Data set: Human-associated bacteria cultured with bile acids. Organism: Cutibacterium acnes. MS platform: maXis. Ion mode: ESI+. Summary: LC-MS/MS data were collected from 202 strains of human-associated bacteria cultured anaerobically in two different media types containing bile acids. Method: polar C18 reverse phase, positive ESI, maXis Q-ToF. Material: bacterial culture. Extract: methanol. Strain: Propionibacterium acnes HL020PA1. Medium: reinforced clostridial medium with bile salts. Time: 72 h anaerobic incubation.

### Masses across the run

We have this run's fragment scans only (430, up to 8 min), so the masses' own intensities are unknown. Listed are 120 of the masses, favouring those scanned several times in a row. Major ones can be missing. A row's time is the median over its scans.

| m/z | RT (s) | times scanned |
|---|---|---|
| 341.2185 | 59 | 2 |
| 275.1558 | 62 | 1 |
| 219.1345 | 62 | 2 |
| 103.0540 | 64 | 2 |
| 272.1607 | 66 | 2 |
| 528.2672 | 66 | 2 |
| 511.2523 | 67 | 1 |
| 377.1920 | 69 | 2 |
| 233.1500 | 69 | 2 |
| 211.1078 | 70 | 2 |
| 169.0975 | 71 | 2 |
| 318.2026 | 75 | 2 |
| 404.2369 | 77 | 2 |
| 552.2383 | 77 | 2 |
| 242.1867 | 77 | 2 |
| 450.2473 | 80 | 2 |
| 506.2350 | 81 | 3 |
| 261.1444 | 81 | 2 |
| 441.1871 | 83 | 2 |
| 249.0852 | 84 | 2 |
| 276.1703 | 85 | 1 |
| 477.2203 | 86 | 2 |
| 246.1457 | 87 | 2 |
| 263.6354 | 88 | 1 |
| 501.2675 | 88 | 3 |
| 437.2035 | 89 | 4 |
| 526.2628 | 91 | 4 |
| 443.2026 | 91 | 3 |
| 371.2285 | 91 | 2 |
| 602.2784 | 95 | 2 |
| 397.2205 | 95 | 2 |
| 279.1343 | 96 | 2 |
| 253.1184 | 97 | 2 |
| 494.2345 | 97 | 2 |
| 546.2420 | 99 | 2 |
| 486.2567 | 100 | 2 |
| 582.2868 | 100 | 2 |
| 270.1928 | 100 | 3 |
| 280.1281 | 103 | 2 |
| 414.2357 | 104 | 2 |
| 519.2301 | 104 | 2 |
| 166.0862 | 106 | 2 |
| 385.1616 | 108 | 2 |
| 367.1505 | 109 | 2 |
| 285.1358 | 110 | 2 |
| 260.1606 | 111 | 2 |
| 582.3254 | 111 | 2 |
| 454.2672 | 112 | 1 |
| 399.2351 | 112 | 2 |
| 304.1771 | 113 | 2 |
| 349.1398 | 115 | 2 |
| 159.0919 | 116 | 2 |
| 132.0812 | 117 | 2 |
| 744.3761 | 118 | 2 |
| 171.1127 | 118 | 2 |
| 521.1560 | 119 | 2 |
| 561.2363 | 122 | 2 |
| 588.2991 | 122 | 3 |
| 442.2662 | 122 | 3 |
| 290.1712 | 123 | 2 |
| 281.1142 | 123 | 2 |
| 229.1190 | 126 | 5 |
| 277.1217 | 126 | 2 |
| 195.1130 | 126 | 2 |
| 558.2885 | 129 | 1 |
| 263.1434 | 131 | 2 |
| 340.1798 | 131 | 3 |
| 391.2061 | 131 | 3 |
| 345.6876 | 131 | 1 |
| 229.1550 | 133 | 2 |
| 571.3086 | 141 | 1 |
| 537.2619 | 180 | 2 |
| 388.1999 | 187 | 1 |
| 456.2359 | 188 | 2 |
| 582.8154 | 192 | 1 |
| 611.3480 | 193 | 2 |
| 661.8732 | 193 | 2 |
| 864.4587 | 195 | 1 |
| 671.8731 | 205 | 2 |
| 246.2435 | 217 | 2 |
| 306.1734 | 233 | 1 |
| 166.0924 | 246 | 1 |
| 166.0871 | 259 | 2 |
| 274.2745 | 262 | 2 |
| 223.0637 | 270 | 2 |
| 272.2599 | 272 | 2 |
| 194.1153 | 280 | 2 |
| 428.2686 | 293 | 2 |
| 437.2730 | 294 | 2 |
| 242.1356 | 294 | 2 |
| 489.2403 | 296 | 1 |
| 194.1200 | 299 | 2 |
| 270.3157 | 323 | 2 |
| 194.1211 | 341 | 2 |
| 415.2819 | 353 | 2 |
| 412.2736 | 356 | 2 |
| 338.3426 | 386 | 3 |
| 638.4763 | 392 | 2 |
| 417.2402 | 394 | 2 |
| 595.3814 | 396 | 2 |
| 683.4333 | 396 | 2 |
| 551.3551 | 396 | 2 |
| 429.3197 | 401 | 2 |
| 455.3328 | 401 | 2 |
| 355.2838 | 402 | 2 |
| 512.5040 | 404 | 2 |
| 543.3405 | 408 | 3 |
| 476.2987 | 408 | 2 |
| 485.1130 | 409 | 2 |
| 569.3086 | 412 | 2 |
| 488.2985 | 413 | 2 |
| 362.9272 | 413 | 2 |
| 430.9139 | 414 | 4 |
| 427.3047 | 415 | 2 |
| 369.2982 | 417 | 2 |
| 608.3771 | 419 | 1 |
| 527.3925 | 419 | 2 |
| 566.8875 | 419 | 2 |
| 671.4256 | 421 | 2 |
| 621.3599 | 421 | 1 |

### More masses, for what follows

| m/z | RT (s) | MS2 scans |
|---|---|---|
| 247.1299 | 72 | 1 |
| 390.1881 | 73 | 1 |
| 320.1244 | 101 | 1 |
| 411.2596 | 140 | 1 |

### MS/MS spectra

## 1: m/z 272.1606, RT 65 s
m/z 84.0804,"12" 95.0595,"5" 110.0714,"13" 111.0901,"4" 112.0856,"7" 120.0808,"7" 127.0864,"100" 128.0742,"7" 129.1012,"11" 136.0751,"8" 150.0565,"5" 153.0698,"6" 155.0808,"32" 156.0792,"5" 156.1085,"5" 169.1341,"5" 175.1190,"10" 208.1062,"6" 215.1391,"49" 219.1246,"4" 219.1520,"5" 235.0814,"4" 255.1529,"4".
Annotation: Tentatively Gly-Pro-Val, CC(C)C(NC(=O)C1CCCN1C(=O)CN)C(=O)O or a related isomer (C12H21N3O4, [M+H]+).
Peak assignments: 84.0804: C5H10N+ loss of C7H12N2O4; 95.0595: C5H7N2+ loss of C7H15NO4; 110.0714: C5H8N3+ loss of C7H14O4; 120.0808: C8H10N+ loss of C4H12N2O4; 127.0864: C6H11N2O+ loss of C6H11NO3; 129.1012: C6H13N2O+ loss of C6H9NO3; 136.0751: C8H10NO+ loss of C4H12N2O3; 155.0808: C7H11N2O2+ loss of C5H11NO2; 169.1341: C9H17N2O+ loss of C3H5NO3; 215.1391: C10H19N2O3+ loss of C2H3NO

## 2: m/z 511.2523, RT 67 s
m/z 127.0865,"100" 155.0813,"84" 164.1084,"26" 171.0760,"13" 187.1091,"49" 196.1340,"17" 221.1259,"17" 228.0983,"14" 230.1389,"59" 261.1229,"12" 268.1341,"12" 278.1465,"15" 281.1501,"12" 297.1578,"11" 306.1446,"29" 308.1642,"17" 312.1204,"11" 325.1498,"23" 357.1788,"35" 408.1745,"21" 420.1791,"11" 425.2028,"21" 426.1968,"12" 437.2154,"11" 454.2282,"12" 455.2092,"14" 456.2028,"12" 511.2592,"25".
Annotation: Tentatively CC(NC(=O)C1CCCN1C(=O)CNC(=O)C1CC(O)CN1C(=O)C1CCCN1C(=O)CN)C(=O)O or a related isomer (C22H34N6O8, [M+H]+).
Peak assignments: 127.0865: C6H11N2O+; 155.0813: C7H11N2O2+; 171.0760: C7H11N2O3+; 196.1340: C11H18NO2+; 228.0983: C9H14N3O4+; 261.1229: C14H17N2O3+; 268.1341: C17H18NO2+; 278.1465: C9H20N5O5+; 306.1446: C15H20N3O4+; 325.1498: C14H21N4O5+ loss of C8H14N2O3; 425.2028: C19H29N4O7+ loss of C3H6N2O; 426.1968: C18H28N5O7+ loss of C4H7NO; 437.2154: C19H29N6O6+ loss of C3H6O2; 454.2282: C20H32N5O7+ loss of C2H3NO

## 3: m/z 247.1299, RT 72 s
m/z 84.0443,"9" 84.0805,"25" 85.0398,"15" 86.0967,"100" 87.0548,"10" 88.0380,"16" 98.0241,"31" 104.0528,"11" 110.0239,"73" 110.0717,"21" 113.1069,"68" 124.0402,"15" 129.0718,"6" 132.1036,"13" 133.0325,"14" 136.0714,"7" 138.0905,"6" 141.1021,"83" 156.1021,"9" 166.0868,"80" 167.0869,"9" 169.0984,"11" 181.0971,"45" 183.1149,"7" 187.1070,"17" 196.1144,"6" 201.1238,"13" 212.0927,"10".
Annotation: Tentatively aspartylleucine, CC(C)CC(NC(=O)C(N)CC(=O)O)C(=O)O or a related isomer (C10H18N2O5, [M+H]+).
Peak assignments: 84.0443: C4H6NO+ loss of C6H13NO4; 84.0805: C5H10N+ loss of C5H9NO5; 85.0398: C3H5N2O+ loss of C7H14O4; 86.0967: C5H12N+ loss of C5H7NO5; 87.0548: C3H7N2O+ loss of C7H12O4; 98.0241: C4H4NO2+ loss of C6H15NO3; 110.0239: C5H4NO2+; 113.1069: C6H13N2+ loss of C4H6O5; 124.0402: C6H6NO2+; 138.0905: C8H12NO+ loss of C2H7NO4; 141.1021: C7H13N2O+ loss of C3H6O4; 156.1021: C8H14NO2+ loss of C2H5NO3; 166.0868: C9H12NO2+; 181.0971: C9H13N2O2+; 187.1070: C8H15N2O3+ loss of C2H4O2; 201.1238: C9H17N2O3+ loss of CH2O2; 212.0927: C10H14NO4+ loss of H2O + NH3

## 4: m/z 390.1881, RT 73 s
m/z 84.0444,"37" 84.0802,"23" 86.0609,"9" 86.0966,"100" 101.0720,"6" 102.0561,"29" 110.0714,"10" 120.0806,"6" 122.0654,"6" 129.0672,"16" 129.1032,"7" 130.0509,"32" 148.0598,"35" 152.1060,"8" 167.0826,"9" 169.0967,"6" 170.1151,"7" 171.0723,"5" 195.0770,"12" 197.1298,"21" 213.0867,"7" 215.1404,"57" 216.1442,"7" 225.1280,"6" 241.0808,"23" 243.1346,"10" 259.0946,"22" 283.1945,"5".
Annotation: Tentatively Leu-Glu-Glu, CC(C)CC(N)C(=O)NC(CCC(=O)O)C(=O)NC(CCC(=O)O)C(=O)O or a related isomer (C16H27N3O8, [M+H]+).
Peak assignments: 84.0444: C4H6NO+; 84.0802: C5H10N+; 86.0609: C4H8NO+; 86.0966: C5H12N+; 110.0714: C5H8N3+; 120.0806: C8H10N+; 148.0598: C5H10NO4+; 152.1060: C9H14NO+; 169.0967: C8H13N2O2+; 195.0770: C9H11N2O3+ loss of C7H17NO5; 213.0867: C9H13N2O4+ loss of C7H15NO4; 215.1404: C13H17N3+•; 241.0808: C10H13N2O5+ loss of C6H15NO3; 243.1346: C11H19N2O4+ loss of C5H9NO4; 259.0946: C13H13N3O3+•
Structure candidates for C16H27N3O8 [M+H]+, most likely first: Leu-Glu-Glu, CC(C)CC(N)C(=O)NC(CCC(=O)O)C(=O)NC(CCC(=O)O)C(=O)O 0.40; Ile-Glu-Glu, CCC(C)C(N)C(=O)NC(CCC(=O)O)C(=O)NC(CCC(=O)O)C(=O)O 0.06; something else 0.54

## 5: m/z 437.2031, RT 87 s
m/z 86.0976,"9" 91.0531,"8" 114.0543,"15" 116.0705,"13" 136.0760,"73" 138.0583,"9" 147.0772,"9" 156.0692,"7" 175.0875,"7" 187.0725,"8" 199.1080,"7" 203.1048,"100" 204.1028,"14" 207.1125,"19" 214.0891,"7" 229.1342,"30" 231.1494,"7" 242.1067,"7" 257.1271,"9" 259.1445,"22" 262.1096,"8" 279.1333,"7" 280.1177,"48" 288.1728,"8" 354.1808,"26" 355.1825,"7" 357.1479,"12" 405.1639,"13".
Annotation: C20H29N4O7+; most likely C20H28N4O7 as [M+H]+. No structure assigned.
Peak assignments: 114.0543: C5H8NO2+; 116.0705: C5H10NO2+; 136.0760: C8H10NO+; 147.0772: C5H11N2O3+; 175.0875: C10H11N2O+; 199.1080: C9H15N2O3+; 203.1048: C11H13N3O+•; 204.1028: C12H14NO2+; 207.1125: C11H15N2O2+; 229.1342: C14H17N2O+; 231.1494: C14H19N2O+; 257.1271: C15H17N2O2+ loss of C5H12N2O5; 259.1445: C15H19N2O2+ loss of C5H10N2O5; 279.1333: C14H19N2O4+ loss of C6H10N2O3; 280.1177: C14H18NO5+ loss of C6H11N3O2

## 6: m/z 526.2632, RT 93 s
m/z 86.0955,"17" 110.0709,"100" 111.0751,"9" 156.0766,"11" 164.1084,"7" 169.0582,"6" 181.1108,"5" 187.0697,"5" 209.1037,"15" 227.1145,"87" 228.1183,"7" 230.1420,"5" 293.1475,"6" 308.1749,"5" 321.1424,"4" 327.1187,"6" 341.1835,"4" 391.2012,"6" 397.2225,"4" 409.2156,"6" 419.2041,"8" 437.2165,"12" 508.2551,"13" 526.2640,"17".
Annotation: C22H36N7O8+; most likely C22H35N7O8 as [M+H]+. No structure assigned.
Peak assignments: 86.0955: C5H12N+; 110.0709: C5H8N3+; 156.0766: C6H10N3O2+; 209.1037: C9H13N4O2+; 227.1145: C9H15N4O3+; 308.1749: C19H22N3O+; 327.1187: C14H19N2O7+ loss of C8H17N5O; 419.2041: C19H27N6O5+ loss of C3H9NO3; 526.2640: C22H36N7O8+ precursor
Structure candidates for C22H35N7O8 [M+H]+, most likely first: CCC(C)C(NC(=O)CNC(=O)C(N)CCC(=O)O)C(=O)NC(Cc1cnc[nH]1)C(=O)NC(C)C(=O)O (in silico) 0.14; CC(C)CC(NC(=O)CNC(=O)C(N)CCC(=O)O)C(=O)NC(Cc1cnc[nH]1)C(=O)NC(C)C(=O)O 0.08; something else 0.78

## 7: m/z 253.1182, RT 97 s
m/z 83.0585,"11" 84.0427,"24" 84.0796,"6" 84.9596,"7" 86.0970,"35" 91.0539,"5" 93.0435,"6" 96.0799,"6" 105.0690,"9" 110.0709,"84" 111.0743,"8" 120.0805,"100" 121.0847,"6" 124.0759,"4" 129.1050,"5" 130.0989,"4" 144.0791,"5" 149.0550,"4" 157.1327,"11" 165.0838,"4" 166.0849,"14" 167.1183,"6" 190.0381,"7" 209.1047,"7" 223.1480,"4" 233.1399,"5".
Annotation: Tentatively Ser-phe, NC(CO)C(=O)NC(Cc1ccccc1)C(=O)O or a related isomer (C12H16N2O4, [M+H]+).

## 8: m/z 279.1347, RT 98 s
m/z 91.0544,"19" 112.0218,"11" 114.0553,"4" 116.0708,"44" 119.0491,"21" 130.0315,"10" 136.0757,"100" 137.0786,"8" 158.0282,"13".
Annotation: Tentative: tyrosyl-proline (C14H18N2O4, [M+H]+), NC(Cc1ccc(O)cc1)C(=O)N1CCCC1C(=O)O, or a close isomer.
Peak assignments: 91.0544: C7H7+ loss of C7H12N2O4; 114.0553: C5H8NO2+ loss of C9H11NO2; 116.0708: C5H10NO2+ loss of C9H9NO2; 119.0491: C8H7O+ loss of C6H12N2O3; 136.0757: C8H10NO+ loss of C6H9NO3

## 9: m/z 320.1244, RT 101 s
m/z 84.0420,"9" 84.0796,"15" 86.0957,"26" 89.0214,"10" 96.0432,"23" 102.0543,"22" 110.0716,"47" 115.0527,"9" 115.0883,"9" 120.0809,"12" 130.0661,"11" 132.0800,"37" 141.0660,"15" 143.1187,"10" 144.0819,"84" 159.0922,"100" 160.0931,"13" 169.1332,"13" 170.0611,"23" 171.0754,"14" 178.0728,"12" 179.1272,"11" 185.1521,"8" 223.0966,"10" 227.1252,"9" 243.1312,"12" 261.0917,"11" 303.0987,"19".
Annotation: [M+H]+ of C15H17N3O5; probably Tryptophyl-Aspartate, NC(Cc1c[nH]c2ccccc12)C(=O)NC(CC(=O)O)C(=O)O or a near isomer. Class: Carboxylic acids and derivatives.
Peak assignments: 86.0957: C5H12N+; 102.0543: C4H8NO2+; 110.0716: C5H8N3+; 120.0809: C8H10N+; 130.0661: C9H8N+ loss of C6H10N2O5; 132.0800: C9H10N+ loss of C6H8N2O5; 141.0660: C6H9N2O2+ loss of C9H9NO3; 159.0922: C10H11N2+ loss of C5H7NO5; 171.0754: C7H11N2O3+ loss of C8H7NO2; 178.0728: C9H10N2O2+•; 223.0966: C12H15O4+ loss of C3H3N3O; 303.0987: C15H15N2O5+ loss of NH3

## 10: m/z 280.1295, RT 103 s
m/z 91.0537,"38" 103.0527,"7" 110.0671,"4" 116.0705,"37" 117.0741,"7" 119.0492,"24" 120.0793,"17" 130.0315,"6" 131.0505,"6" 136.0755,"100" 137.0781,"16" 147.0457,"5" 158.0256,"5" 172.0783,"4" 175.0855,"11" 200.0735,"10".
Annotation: [M+H]+ of C13H17N3O4; probably asparaginyl-phenylalanine, NC(=O)CC(N)C(=O)NC(Cc1ccccc1)C(=O)O or a near isomer. A better scan would help confirm this.
Peak assignments: 91.0537: C7H7+ loss of C6H11N3O4; 116.0705: C5H10NO2+ loss of C8H8N2O2; 119.0492: C8H7O+ loss of C5H11N3O3; 136.0755: C8H10NO+ loss of C5H8N2O3; 175.0855: C10H11N2O+ loss of C3H7NO3

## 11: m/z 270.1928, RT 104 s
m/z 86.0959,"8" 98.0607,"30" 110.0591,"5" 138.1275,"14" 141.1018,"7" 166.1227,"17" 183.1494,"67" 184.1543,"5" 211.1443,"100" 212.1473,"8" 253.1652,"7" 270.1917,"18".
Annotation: C12H24N5O2+; most likely C12H23N5O2 as [M+H]+. No structure assigned. Class: Carboxylic acids and derivatives.
Peak assignments: 86.0959: C5H12N+ loss of C7H12N4O2; 98.0607: C5H8NO+ loss of C7H16N4O; 110.0591: C6H8NO+ loss of C6H16N4O; 138.1275: C9H16N+ loss of C3H8N4O2; 141.1018: C7H13N2O+ loss of C5H11N3O; 166.1227: C10H16NO+ loss of C2H8N4O; 183.1494: C10H19N2O+ loss of C2H5N3O; 211.1443: C11H19N2O2+ loss of CH5N3; 253.1652: C12H21N4O2+ loss of NH3; 270.1917: C12H24N5O2+ precursor
Structure candidates for C12H23N5O2 [M+H]+, most likely first: cyclo(L-Leu-Arg), CC(C)CC1NC(=O)C(CCCNC(=N)N)NC1=O 0.44; CCC(C)C1NC(=O)C(CCCNC(=N)N)NC1=O (in silico) 0.07; something else 0.49

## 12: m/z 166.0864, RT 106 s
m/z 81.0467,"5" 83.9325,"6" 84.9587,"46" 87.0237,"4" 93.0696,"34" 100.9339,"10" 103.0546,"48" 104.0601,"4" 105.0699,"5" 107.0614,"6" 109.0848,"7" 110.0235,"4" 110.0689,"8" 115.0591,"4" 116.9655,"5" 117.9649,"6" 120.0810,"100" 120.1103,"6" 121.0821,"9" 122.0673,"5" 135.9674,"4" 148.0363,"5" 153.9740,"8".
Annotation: [M+H]+ of C9H11NO2, probably Phenylalanine, NC(Cc1ccccc1)C(=O)O. A better scan would help confirm this.
Peak assignments: 93.0696: C7H9+ loss of C2H3NO2; 103.0546: C8H7+ loss of CH5NO2; 105.0699: C8H9+ loss of CH3NO2; 110.0235: C5H4NO2+ loss of C4H8; 120.0810: C8H10N+ phenylalanine immonium
Structure candidates for C9H11NO2 [M+H]+, most likely first: Phenylalanine, NC(Cc1ccccc1)C(=O)O 0.85; something else 0.15

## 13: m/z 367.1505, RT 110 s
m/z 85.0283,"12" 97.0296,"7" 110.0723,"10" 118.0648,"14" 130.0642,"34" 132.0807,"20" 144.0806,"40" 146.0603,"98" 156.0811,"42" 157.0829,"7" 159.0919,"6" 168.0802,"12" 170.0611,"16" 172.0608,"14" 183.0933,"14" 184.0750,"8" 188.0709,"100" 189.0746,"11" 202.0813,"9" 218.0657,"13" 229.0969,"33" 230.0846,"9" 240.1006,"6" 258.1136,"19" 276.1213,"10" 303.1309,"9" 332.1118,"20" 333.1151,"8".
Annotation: Neutral formula C17H22N2O7 ([M+H]+); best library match 1-beta-D-Glucopyranosyl-L-tryptophan, SMILES NC(Cc1cn(C2OC(CO)C(O)C(O)C2O)c2ccccc12)C(=O)O.
Peak assignments: 85.0283: C4H5O2+; 118.0648: C8H8N+; 130.0642: C9H8N+ indolylmethyl (quinolinium); 132.0807: C9H10N+; 144.0806: C10H10N+; 146.0603: C9H8NO+; 156.0811: C11H10N+; 159.0919: C10H11N2+ tryptophan immonium; 168.0802: C12H10N+ loss of C5H13NO7; 172.0608: C7H10NO4+ loss of C10H13NO3; 184.0750: C12H10NO+ loss of C5H13NO6; 188.0709: C11H10NO2+ loss of C6H13NO5; 218.0657: C8H12NO6+ loss of C9H11NO; 229.0969: C13H13N2O2+ loss of C4H10O5; 240.1006: C15H14NO2+; 258.1136: C15H16NO3+ loss of C2H7NO4; 332.1118: C17H18NO6+ loss of H2O + NH3

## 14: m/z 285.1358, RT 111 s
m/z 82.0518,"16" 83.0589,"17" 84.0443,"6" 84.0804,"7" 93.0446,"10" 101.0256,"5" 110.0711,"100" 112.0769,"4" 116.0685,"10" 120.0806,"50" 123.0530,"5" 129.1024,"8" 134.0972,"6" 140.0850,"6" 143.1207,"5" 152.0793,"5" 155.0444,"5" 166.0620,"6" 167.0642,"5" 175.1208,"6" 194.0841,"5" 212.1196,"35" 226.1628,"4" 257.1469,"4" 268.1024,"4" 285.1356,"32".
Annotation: Tentatively CYCLO(-HIS-PHE), O=C1NC(Cc2cnc[nH]2)C(=O)NC1Cc1ccccc1 or a related isomer (C15H16N4O2, [M+H]+).
Peak assignments: 84.0443: C4H6NO+; 84.0804: C5H10N+; 93.0446: C5H5N2+ loss of C10H12N2O2; 110.0711: C5H8N3+ loss of C10H9NO2; 120.0806: C8H10N+ loss of C7H7N3O2; 134.0972: C9H12N+ loss of C6H5N3O2; 166.0620: C7H8N3O2+ loss of C8H9N; 285.1356: C15H17N4O2+ precursor

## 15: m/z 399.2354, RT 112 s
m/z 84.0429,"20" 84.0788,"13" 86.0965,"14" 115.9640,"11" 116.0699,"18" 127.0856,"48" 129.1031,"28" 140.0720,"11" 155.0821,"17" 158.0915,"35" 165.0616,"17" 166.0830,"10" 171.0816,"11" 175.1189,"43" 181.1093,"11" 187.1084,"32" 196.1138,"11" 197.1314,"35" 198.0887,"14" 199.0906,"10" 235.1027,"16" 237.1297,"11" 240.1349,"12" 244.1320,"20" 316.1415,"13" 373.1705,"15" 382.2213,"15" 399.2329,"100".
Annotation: Tentatively Pyroglutamylisoleucylarginine, CCC(C)C(NC(=O)C1CCC(=O)N1)C(=O)NC(CCCN=C(N)N)C(=O)O or a related isomer (C17H30N6O5, [M+H]+). A better scan would help confirm this.
Peak assignments: 86.0965: C5H12N+; 116.0699: C5H10NO2+; 129.1031: C6H13N2O+; 155.0821: C7H11N2O2+; 158.0915: C6H12N3O2+; 166.0830: C4H12N3O4+; 175.1189: C6H15N4O2+; 187.1084: C8H15N2O3+; 198.0887: C10H14O4+•; 235.1027: C7H15N4O5+ loss of C10H16N2; 237.1297: C6H17N6O4+ loss of C11H14O; 240.1349: C11H18N3O3+ loss of C6H13N3O2; 399.2329: C17H31N6O5+ precursor
Structure candidates for C17H30N6O5 [M+H]+, most likely first: Pyroglutamylisoleucylarginine, CCC(C)C(NC(=O)C1CCC(=O)N1)C(=O)NC(CCCN=C(N)N)C(=O)O 0.12; CC(C)CC(NC(=O)C1CCC(=O)N1)C(=O)NC(CCCN=C(N)N)C(=O)O 0.08; something else 0.80

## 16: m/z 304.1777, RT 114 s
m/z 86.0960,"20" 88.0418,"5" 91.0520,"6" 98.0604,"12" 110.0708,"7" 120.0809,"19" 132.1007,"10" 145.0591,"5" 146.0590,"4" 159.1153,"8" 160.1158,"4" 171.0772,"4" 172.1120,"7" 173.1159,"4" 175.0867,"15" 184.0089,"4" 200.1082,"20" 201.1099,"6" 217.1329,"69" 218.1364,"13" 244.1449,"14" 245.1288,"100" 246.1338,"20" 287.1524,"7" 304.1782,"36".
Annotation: [M+H]+ of C15H21N5O2; probably N=C(N)NCCCC1NC(=O)C(Cc2ccccc2)NC1=O or a near isomer. Class: Carboxylic acids and derivatives.
Peak assignments: 86.0960: C5H12N+; 98.0604: C5H8NO+; 110.0708: C5H8N3+ loss of C10H14N2O2; 120.0809: C8H10N+ loss of C7H12N4O2; 172.1120: C12H14N+ loss of C3H8N4O2; 175.0867: C10H11N2O+ loss of C5H11N3O; 217.1329: C13H17N2O+ loss of C2H5N3O; 244.1449: C14H18N3O+ loss of CH4N2O; 245.1288: C14H17N2O2+ loss of CH5N3; 304.1782: C15H22N5O2+ precursor

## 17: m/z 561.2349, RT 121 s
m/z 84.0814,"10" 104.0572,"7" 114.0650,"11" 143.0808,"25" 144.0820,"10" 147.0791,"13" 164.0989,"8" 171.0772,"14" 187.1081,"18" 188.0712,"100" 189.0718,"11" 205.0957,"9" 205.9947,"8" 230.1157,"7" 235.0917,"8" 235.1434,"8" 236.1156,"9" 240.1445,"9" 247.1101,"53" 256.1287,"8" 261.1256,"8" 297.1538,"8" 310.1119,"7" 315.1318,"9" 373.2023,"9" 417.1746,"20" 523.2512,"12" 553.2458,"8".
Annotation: [M+NH4]+ of C23H34N3O10P; probably phosphoramidon, CC(C)CC(NP(=O)(O)OC1OC(C)C(O)C(O)C1O)C(=O)NC(Cc1c[nH]c2ccccc12)C(=O)O or a near isomer. A better scan would help confirm this.
Peak assignments: 84.0814: C5H10N+; 143.0808: C6H11N2O2+; 187.1081: C8H15N2O3+; 188.0712: C11H10NO2+; 230.1157: C7H21NO5P+; 235.0917: C8H15N2O6+; 235.1434: C13H19N2O2+; 236.1156: C8H19N3O3P+; 240.1445: C9H22NO6+; 256.1287: C11H18N3O4+; 315.1318: C10H24N2O7P+
Structure candidates for C23H34N3O10P [M+NH4]+, most likely first: phosphoramidon, CC(C)CC(NP(=O)(O)OC1OC(C)C(O)C(O)C1O)C(=O)NC(Cc1c[nH]c2ccccc12)C(=O)O 0.40; something else 0.60

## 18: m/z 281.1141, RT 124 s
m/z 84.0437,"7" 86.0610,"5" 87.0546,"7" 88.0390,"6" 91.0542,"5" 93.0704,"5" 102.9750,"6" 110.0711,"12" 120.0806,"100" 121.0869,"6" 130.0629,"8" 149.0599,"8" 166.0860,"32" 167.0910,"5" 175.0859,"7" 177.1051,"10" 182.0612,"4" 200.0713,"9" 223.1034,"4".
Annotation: Tentatively Asp-Phe, NC(CC(=O)O)C(=O)NC(Cc1ccccc1)C(=O)O or a related isomer (C13H16N2O5, [M+H]+). Class: Carboxylic acids and derivatives.
Peak assignments: 84.0437: C4H6NO+ loss of C9H11NO4; 86.0610: C4H8NO+ loss of C9H9NO4; 87.0546: C3H7N2O+ loss of C10H10O4; 88.0390: C3H6NO2+ loss of C10H11NO3; 91.0542: C7H7+ loss of C6H10N2O5; 93.0704: C7H9+ loss of C6H8N2O5; 120.0806: C8H10N+ loss of C5H7NO5; 149.0599: C9H9O2+ loss of C4H8N2O3; 166.0860: C9H12NO2+ loss of C4H5NO3; 175.0859: C10H11N2O+ loss of C3H6O4; 200.0713: C12H10NO2+

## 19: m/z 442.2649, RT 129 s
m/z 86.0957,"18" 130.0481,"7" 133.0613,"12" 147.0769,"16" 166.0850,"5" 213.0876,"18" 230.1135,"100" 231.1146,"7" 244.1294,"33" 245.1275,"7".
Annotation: C20H36N5O6+; most likely C20H35N5O6 as [M+H]+. No structure assigned.
Peak assignments: 86.0957: C5H12N+; 133.0613: C4H9N2O3+; 147.0769: C5H11N2O3+; 213.0876: C9H13N2O4+; 230.1135: C9H16N3O4+; 244.1294: C10H18N3O4+ loss of C10H18N2O2
Structure candidates for C20H35N5O6 [M+H]+, most likely first: CCC(C)C(N)C(=O)NC(C(=O)N1CCCC1C(=O)NC(CC(N)=O)C(=O)O)C(C)C (in silico) 0.08; CC(C)CC(N)C(=O)NC(C(=O)N1CCCC1C(=O)NC(CC(N)=O)C(=O)O)C(C)C (in silico) 0.04; something else 0.88

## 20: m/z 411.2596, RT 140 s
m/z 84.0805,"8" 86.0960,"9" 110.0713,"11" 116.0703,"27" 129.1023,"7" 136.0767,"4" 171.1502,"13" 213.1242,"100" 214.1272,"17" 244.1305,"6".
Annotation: [M+H]+ of C20H34N4O5; probably CC(C)C(N)C(=O)NC(C(=O)N1CCCC1C(=O)N1CCCC1C(=O)O)C(C)C or a near isomer.
Peak assignments: 84.0805: C5H10N+; 86.0960: C5H12N+; 110.0713: C5H8N3+; 116.0703: C5H10NO2+; 129.1023: C6H13N2O+; 213.1242: C10H17N2O3+ loss of C10H18N2O2

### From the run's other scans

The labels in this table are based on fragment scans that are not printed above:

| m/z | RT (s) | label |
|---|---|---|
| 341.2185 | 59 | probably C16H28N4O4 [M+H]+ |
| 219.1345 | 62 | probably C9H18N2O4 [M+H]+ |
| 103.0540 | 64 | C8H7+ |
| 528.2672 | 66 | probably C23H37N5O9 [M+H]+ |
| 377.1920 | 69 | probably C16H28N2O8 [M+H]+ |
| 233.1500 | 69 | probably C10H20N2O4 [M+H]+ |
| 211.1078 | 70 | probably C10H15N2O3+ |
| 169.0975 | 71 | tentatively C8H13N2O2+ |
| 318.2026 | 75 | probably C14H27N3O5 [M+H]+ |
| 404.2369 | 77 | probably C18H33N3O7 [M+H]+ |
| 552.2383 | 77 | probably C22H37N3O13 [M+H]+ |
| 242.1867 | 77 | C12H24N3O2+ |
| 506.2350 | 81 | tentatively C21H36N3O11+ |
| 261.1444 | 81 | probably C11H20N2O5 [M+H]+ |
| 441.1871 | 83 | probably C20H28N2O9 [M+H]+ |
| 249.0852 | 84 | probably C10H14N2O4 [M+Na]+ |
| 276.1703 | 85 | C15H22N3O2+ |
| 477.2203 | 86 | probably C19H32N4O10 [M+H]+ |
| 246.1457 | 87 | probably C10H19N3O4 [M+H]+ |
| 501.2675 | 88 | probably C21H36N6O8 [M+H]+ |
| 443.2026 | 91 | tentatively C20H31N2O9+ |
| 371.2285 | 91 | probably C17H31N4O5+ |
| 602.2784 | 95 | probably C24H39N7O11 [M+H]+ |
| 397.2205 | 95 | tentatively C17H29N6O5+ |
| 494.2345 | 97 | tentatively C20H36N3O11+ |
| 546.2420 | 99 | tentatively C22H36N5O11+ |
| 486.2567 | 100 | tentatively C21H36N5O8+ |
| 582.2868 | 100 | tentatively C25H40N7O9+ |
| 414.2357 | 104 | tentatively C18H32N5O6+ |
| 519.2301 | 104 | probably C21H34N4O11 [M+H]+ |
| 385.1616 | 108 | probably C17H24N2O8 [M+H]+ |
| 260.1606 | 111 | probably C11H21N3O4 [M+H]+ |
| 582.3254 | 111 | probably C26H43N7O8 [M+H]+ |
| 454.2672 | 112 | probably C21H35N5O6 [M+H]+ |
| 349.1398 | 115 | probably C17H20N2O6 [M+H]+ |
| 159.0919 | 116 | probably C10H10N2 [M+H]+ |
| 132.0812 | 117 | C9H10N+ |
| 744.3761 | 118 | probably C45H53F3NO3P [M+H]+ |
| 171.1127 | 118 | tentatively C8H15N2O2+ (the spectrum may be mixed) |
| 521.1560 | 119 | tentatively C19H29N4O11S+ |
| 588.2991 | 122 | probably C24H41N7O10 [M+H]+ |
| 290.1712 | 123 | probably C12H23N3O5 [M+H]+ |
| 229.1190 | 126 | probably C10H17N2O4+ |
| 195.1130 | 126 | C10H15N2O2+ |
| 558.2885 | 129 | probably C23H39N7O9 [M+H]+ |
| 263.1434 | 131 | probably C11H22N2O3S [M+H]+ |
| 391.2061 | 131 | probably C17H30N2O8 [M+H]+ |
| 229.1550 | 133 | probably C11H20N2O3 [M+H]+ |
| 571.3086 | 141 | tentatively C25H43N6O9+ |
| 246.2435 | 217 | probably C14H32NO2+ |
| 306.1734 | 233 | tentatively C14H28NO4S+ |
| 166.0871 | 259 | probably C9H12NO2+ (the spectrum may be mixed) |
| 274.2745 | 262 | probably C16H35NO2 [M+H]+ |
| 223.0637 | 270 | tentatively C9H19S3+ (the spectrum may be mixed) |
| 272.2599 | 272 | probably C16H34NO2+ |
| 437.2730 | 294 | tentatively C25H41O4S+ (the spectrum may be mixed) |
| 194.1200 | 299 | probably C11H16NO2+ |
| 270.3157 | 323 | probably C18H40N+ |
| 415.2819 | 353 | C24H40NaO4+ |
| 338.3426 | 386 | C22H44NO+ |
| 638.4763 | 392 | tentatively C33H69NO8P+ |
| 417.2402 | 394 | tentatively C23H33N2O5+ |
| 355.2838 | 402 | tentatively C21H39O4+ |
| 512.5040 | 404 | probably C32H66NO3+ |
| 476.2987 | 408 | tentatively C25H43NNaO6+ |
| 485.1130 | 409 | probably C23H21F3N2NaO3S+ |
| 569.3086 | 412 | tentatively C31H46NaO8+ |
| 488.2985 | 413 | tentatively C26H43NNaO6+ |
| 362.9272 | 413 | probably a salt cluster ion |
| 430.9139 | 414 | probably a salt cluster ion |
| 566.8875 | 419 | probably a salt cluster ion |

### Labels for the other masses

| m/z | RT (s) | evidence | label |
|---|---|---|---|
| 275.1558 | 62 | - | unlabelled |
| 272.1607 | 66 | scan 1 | tentatively Gly-Pro-Val or an isomer, C12H21N3O4 [M+H]+ |
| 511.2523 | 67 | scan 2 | tentatively CC(NC(=O)C1CCCN1C(=O)CNC(=O)C1CC(O)CN1C(=O)C1CCCN1C(=O)CN)C(=O)O or an isomer, C22H34N6O8 [M+H]+ |
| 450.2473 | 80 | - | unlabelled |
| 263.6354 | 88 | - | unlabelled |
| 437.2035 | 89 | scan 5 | probably C20H28N4O7 [M+H]+ |
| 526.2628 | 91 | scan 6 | probably C22H35N7O8 [M+H]+ |
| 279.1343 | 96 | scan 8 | tentatively tyrosyl-proline or an isomer, C14H18N2O4 [M+H]+ |
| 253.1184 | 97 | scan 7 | tentatively Ser-phe or an isomer, C12H16N2O4 [M+H]+ |
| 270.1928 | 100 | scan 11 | probably C12H23N5O2 [M+H]+ |
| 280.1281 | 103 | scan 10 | likely asparaginyl-phenylalanine or an isomer, C13H17N3O4 [M+H]+ |
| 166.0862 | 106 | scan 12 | likely Phenylalanine, C9H11NO2 [M+H]+ |
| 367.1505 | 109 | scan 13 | putatively 1-beta-D-Glucopyranosyl-L-tryptophan, C17H22N2O7 [M+H]+ |
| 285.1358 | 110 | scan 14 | tentatively CYCLO(-HIS-PHE) or an isomer, C15H16N4O2 [M+H]+ |
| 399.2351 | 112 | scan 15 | tentatively Pyroglutamylisoleucylarginine or an isomer, C17H30N6O5 [M+H]+ |
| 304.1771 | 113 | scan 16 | likely N=C(N)NCCCC1NC(=O)C(Cc2ccccc2)NC1=O or an isomer, C15H21N5O2 [M+H]+ |
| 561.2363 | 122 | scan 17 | likely phosphoramidon or an isomer, C23H34N3O10P [M+NH4]+ |
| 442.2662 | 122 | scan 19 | probably C20H35N5O6 [M+H]+ |
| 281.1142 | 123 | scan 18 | tentatively Asp-Phe or an isomer, C13H16N2O5 [M+H]+ |
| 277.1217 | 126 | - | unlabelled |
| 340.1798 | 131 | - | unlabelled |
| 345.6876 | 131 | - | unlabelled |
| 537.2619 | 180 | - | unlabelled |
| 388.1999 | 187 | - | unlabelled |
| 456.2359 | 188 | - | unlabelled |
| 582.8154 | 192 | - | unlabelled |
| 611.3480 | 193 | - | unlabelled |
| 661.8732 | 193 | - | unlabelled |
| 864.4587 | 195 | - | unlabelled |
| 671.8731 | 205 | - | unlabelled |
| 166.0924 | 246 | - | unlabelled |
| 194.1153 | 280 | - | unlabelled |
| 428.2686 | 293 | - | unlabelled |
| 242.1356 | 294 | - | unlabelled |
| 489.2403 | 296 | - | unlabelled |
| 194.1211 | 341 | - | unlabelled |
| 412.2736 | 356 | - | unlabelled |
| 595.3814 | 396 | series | probably an ethoxylated polymer, in a series 44.026 Da apart in neutral mass |
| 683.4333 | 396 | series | probably an ethoxylated polymer, in a series 44.026 Da apart in neutral mass |
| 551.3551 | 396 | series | probably an ethoxylated polymer, in a series 44.026 Da apart in neutral mass |
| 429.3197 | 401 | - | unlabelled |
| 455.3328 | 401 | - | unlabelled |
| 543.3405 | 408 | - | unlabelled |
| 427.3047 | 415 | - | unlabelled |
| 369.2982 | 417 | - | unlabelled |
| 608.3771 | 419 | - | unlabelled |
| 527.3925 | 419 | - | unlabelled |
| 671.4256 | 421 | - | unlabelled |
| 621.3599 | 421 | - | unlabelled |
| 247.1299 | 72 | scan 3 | tentatively aspartylleucine or an isomer, C10H18N2O5 [M+H]+ |
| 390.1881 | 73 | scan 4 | tentatively Leu-Glu-Glu or an isomer, C16H27N3O8 [M+H]+ |
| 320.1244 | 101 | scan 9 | likely Tryptophyl-Aspartate or an isomer, C15H17N3O5 [M+H]+ |
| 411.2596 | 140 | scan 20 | likely CC(C)C(N)C(=O)NC(C(=O)N1CCCC1C(=O)N1CCCC1C(=O)O)C(C)C or an isomer, C20H34N4O5 [M+H]+ |

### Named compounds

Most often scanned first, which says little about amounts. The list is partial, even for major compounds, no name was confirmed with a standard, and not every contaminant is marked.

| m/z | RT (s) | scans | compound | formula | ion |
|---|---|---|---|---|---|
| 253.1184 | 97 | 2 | tentatively Ser-phe or an isomer | C12H16N2O4 | [M+H]+ |
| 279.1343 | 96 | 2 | tentatively tyrosyl-proline or an isomer | C14H18N2O4 | [M+H]+ |
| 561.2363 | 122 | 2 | likely phosphoramidon or an isomer | C23H34N3O10P | [M+NH4]+ |
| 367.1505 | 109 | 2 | putatively 1-beta-D-Glucopyranosyl-L-tryptophan | C17H22N2O7 | [M+H]+ |
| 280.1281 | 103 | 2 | likely asparaginyl-phenylalanine or an isomer | C13H17N3O4 | [M+H]+ |
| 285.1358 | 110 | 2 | tentatively CYCLO(-HIS-PHE) or an isomer | C15H16N4O2 | [M+H]+ |
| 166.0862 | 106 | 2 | likely Phenylalanine | C9H11NO2 | [M+H]+ |
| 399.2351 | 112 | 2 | tentatively Pyroglutamylisoleucylarginine or an isomer | C17H30N6O5 | [M+H]+ |
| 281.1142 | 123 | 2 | tentatively Asp-Phe or an isomer | C13H16N2O5 | [M+H]+ |
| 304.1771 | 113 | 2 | likely N=C(N)NCCCC1NC(=O)C(Cc2ccccc2)NC1=O or an isomer | C15H21N5O2 | [M+H]+ |
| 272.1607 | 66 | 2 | tentatively Gly-Pro-Val or an isomer | C12H21N3O4 | [M+H]+ |
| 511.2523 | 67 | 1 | tentatively CC(NC(=O)C1CCCN1C(=O)CNC(=O)C1CC(O)CN1C(=O)C1CCCN1C(=O)CN)C(=O)O or an isomer | C22H34N6O8 | [M+H]+ |
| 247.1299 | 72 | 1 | tentatively aspartylleucine or an isomer | C10H18N2O5 | [M+H]+ |
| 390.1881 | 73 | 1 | tentatively Leu-Glu-Glu or an isomer | C16H27N3O8 | [M+H]+ |
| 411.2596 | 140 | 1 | likely CC(C)C(N)C(=O)NC(C(=O)N1CCCC1C(=O)N1CCCC1C(=O)O)C(C)C or an isomer | C20H34N4O5 | [M+H]+ |
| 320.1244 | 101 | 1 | likely Tryptophyl-Aspartate or an isomer | C15H17N3O5 | [M+H]+ |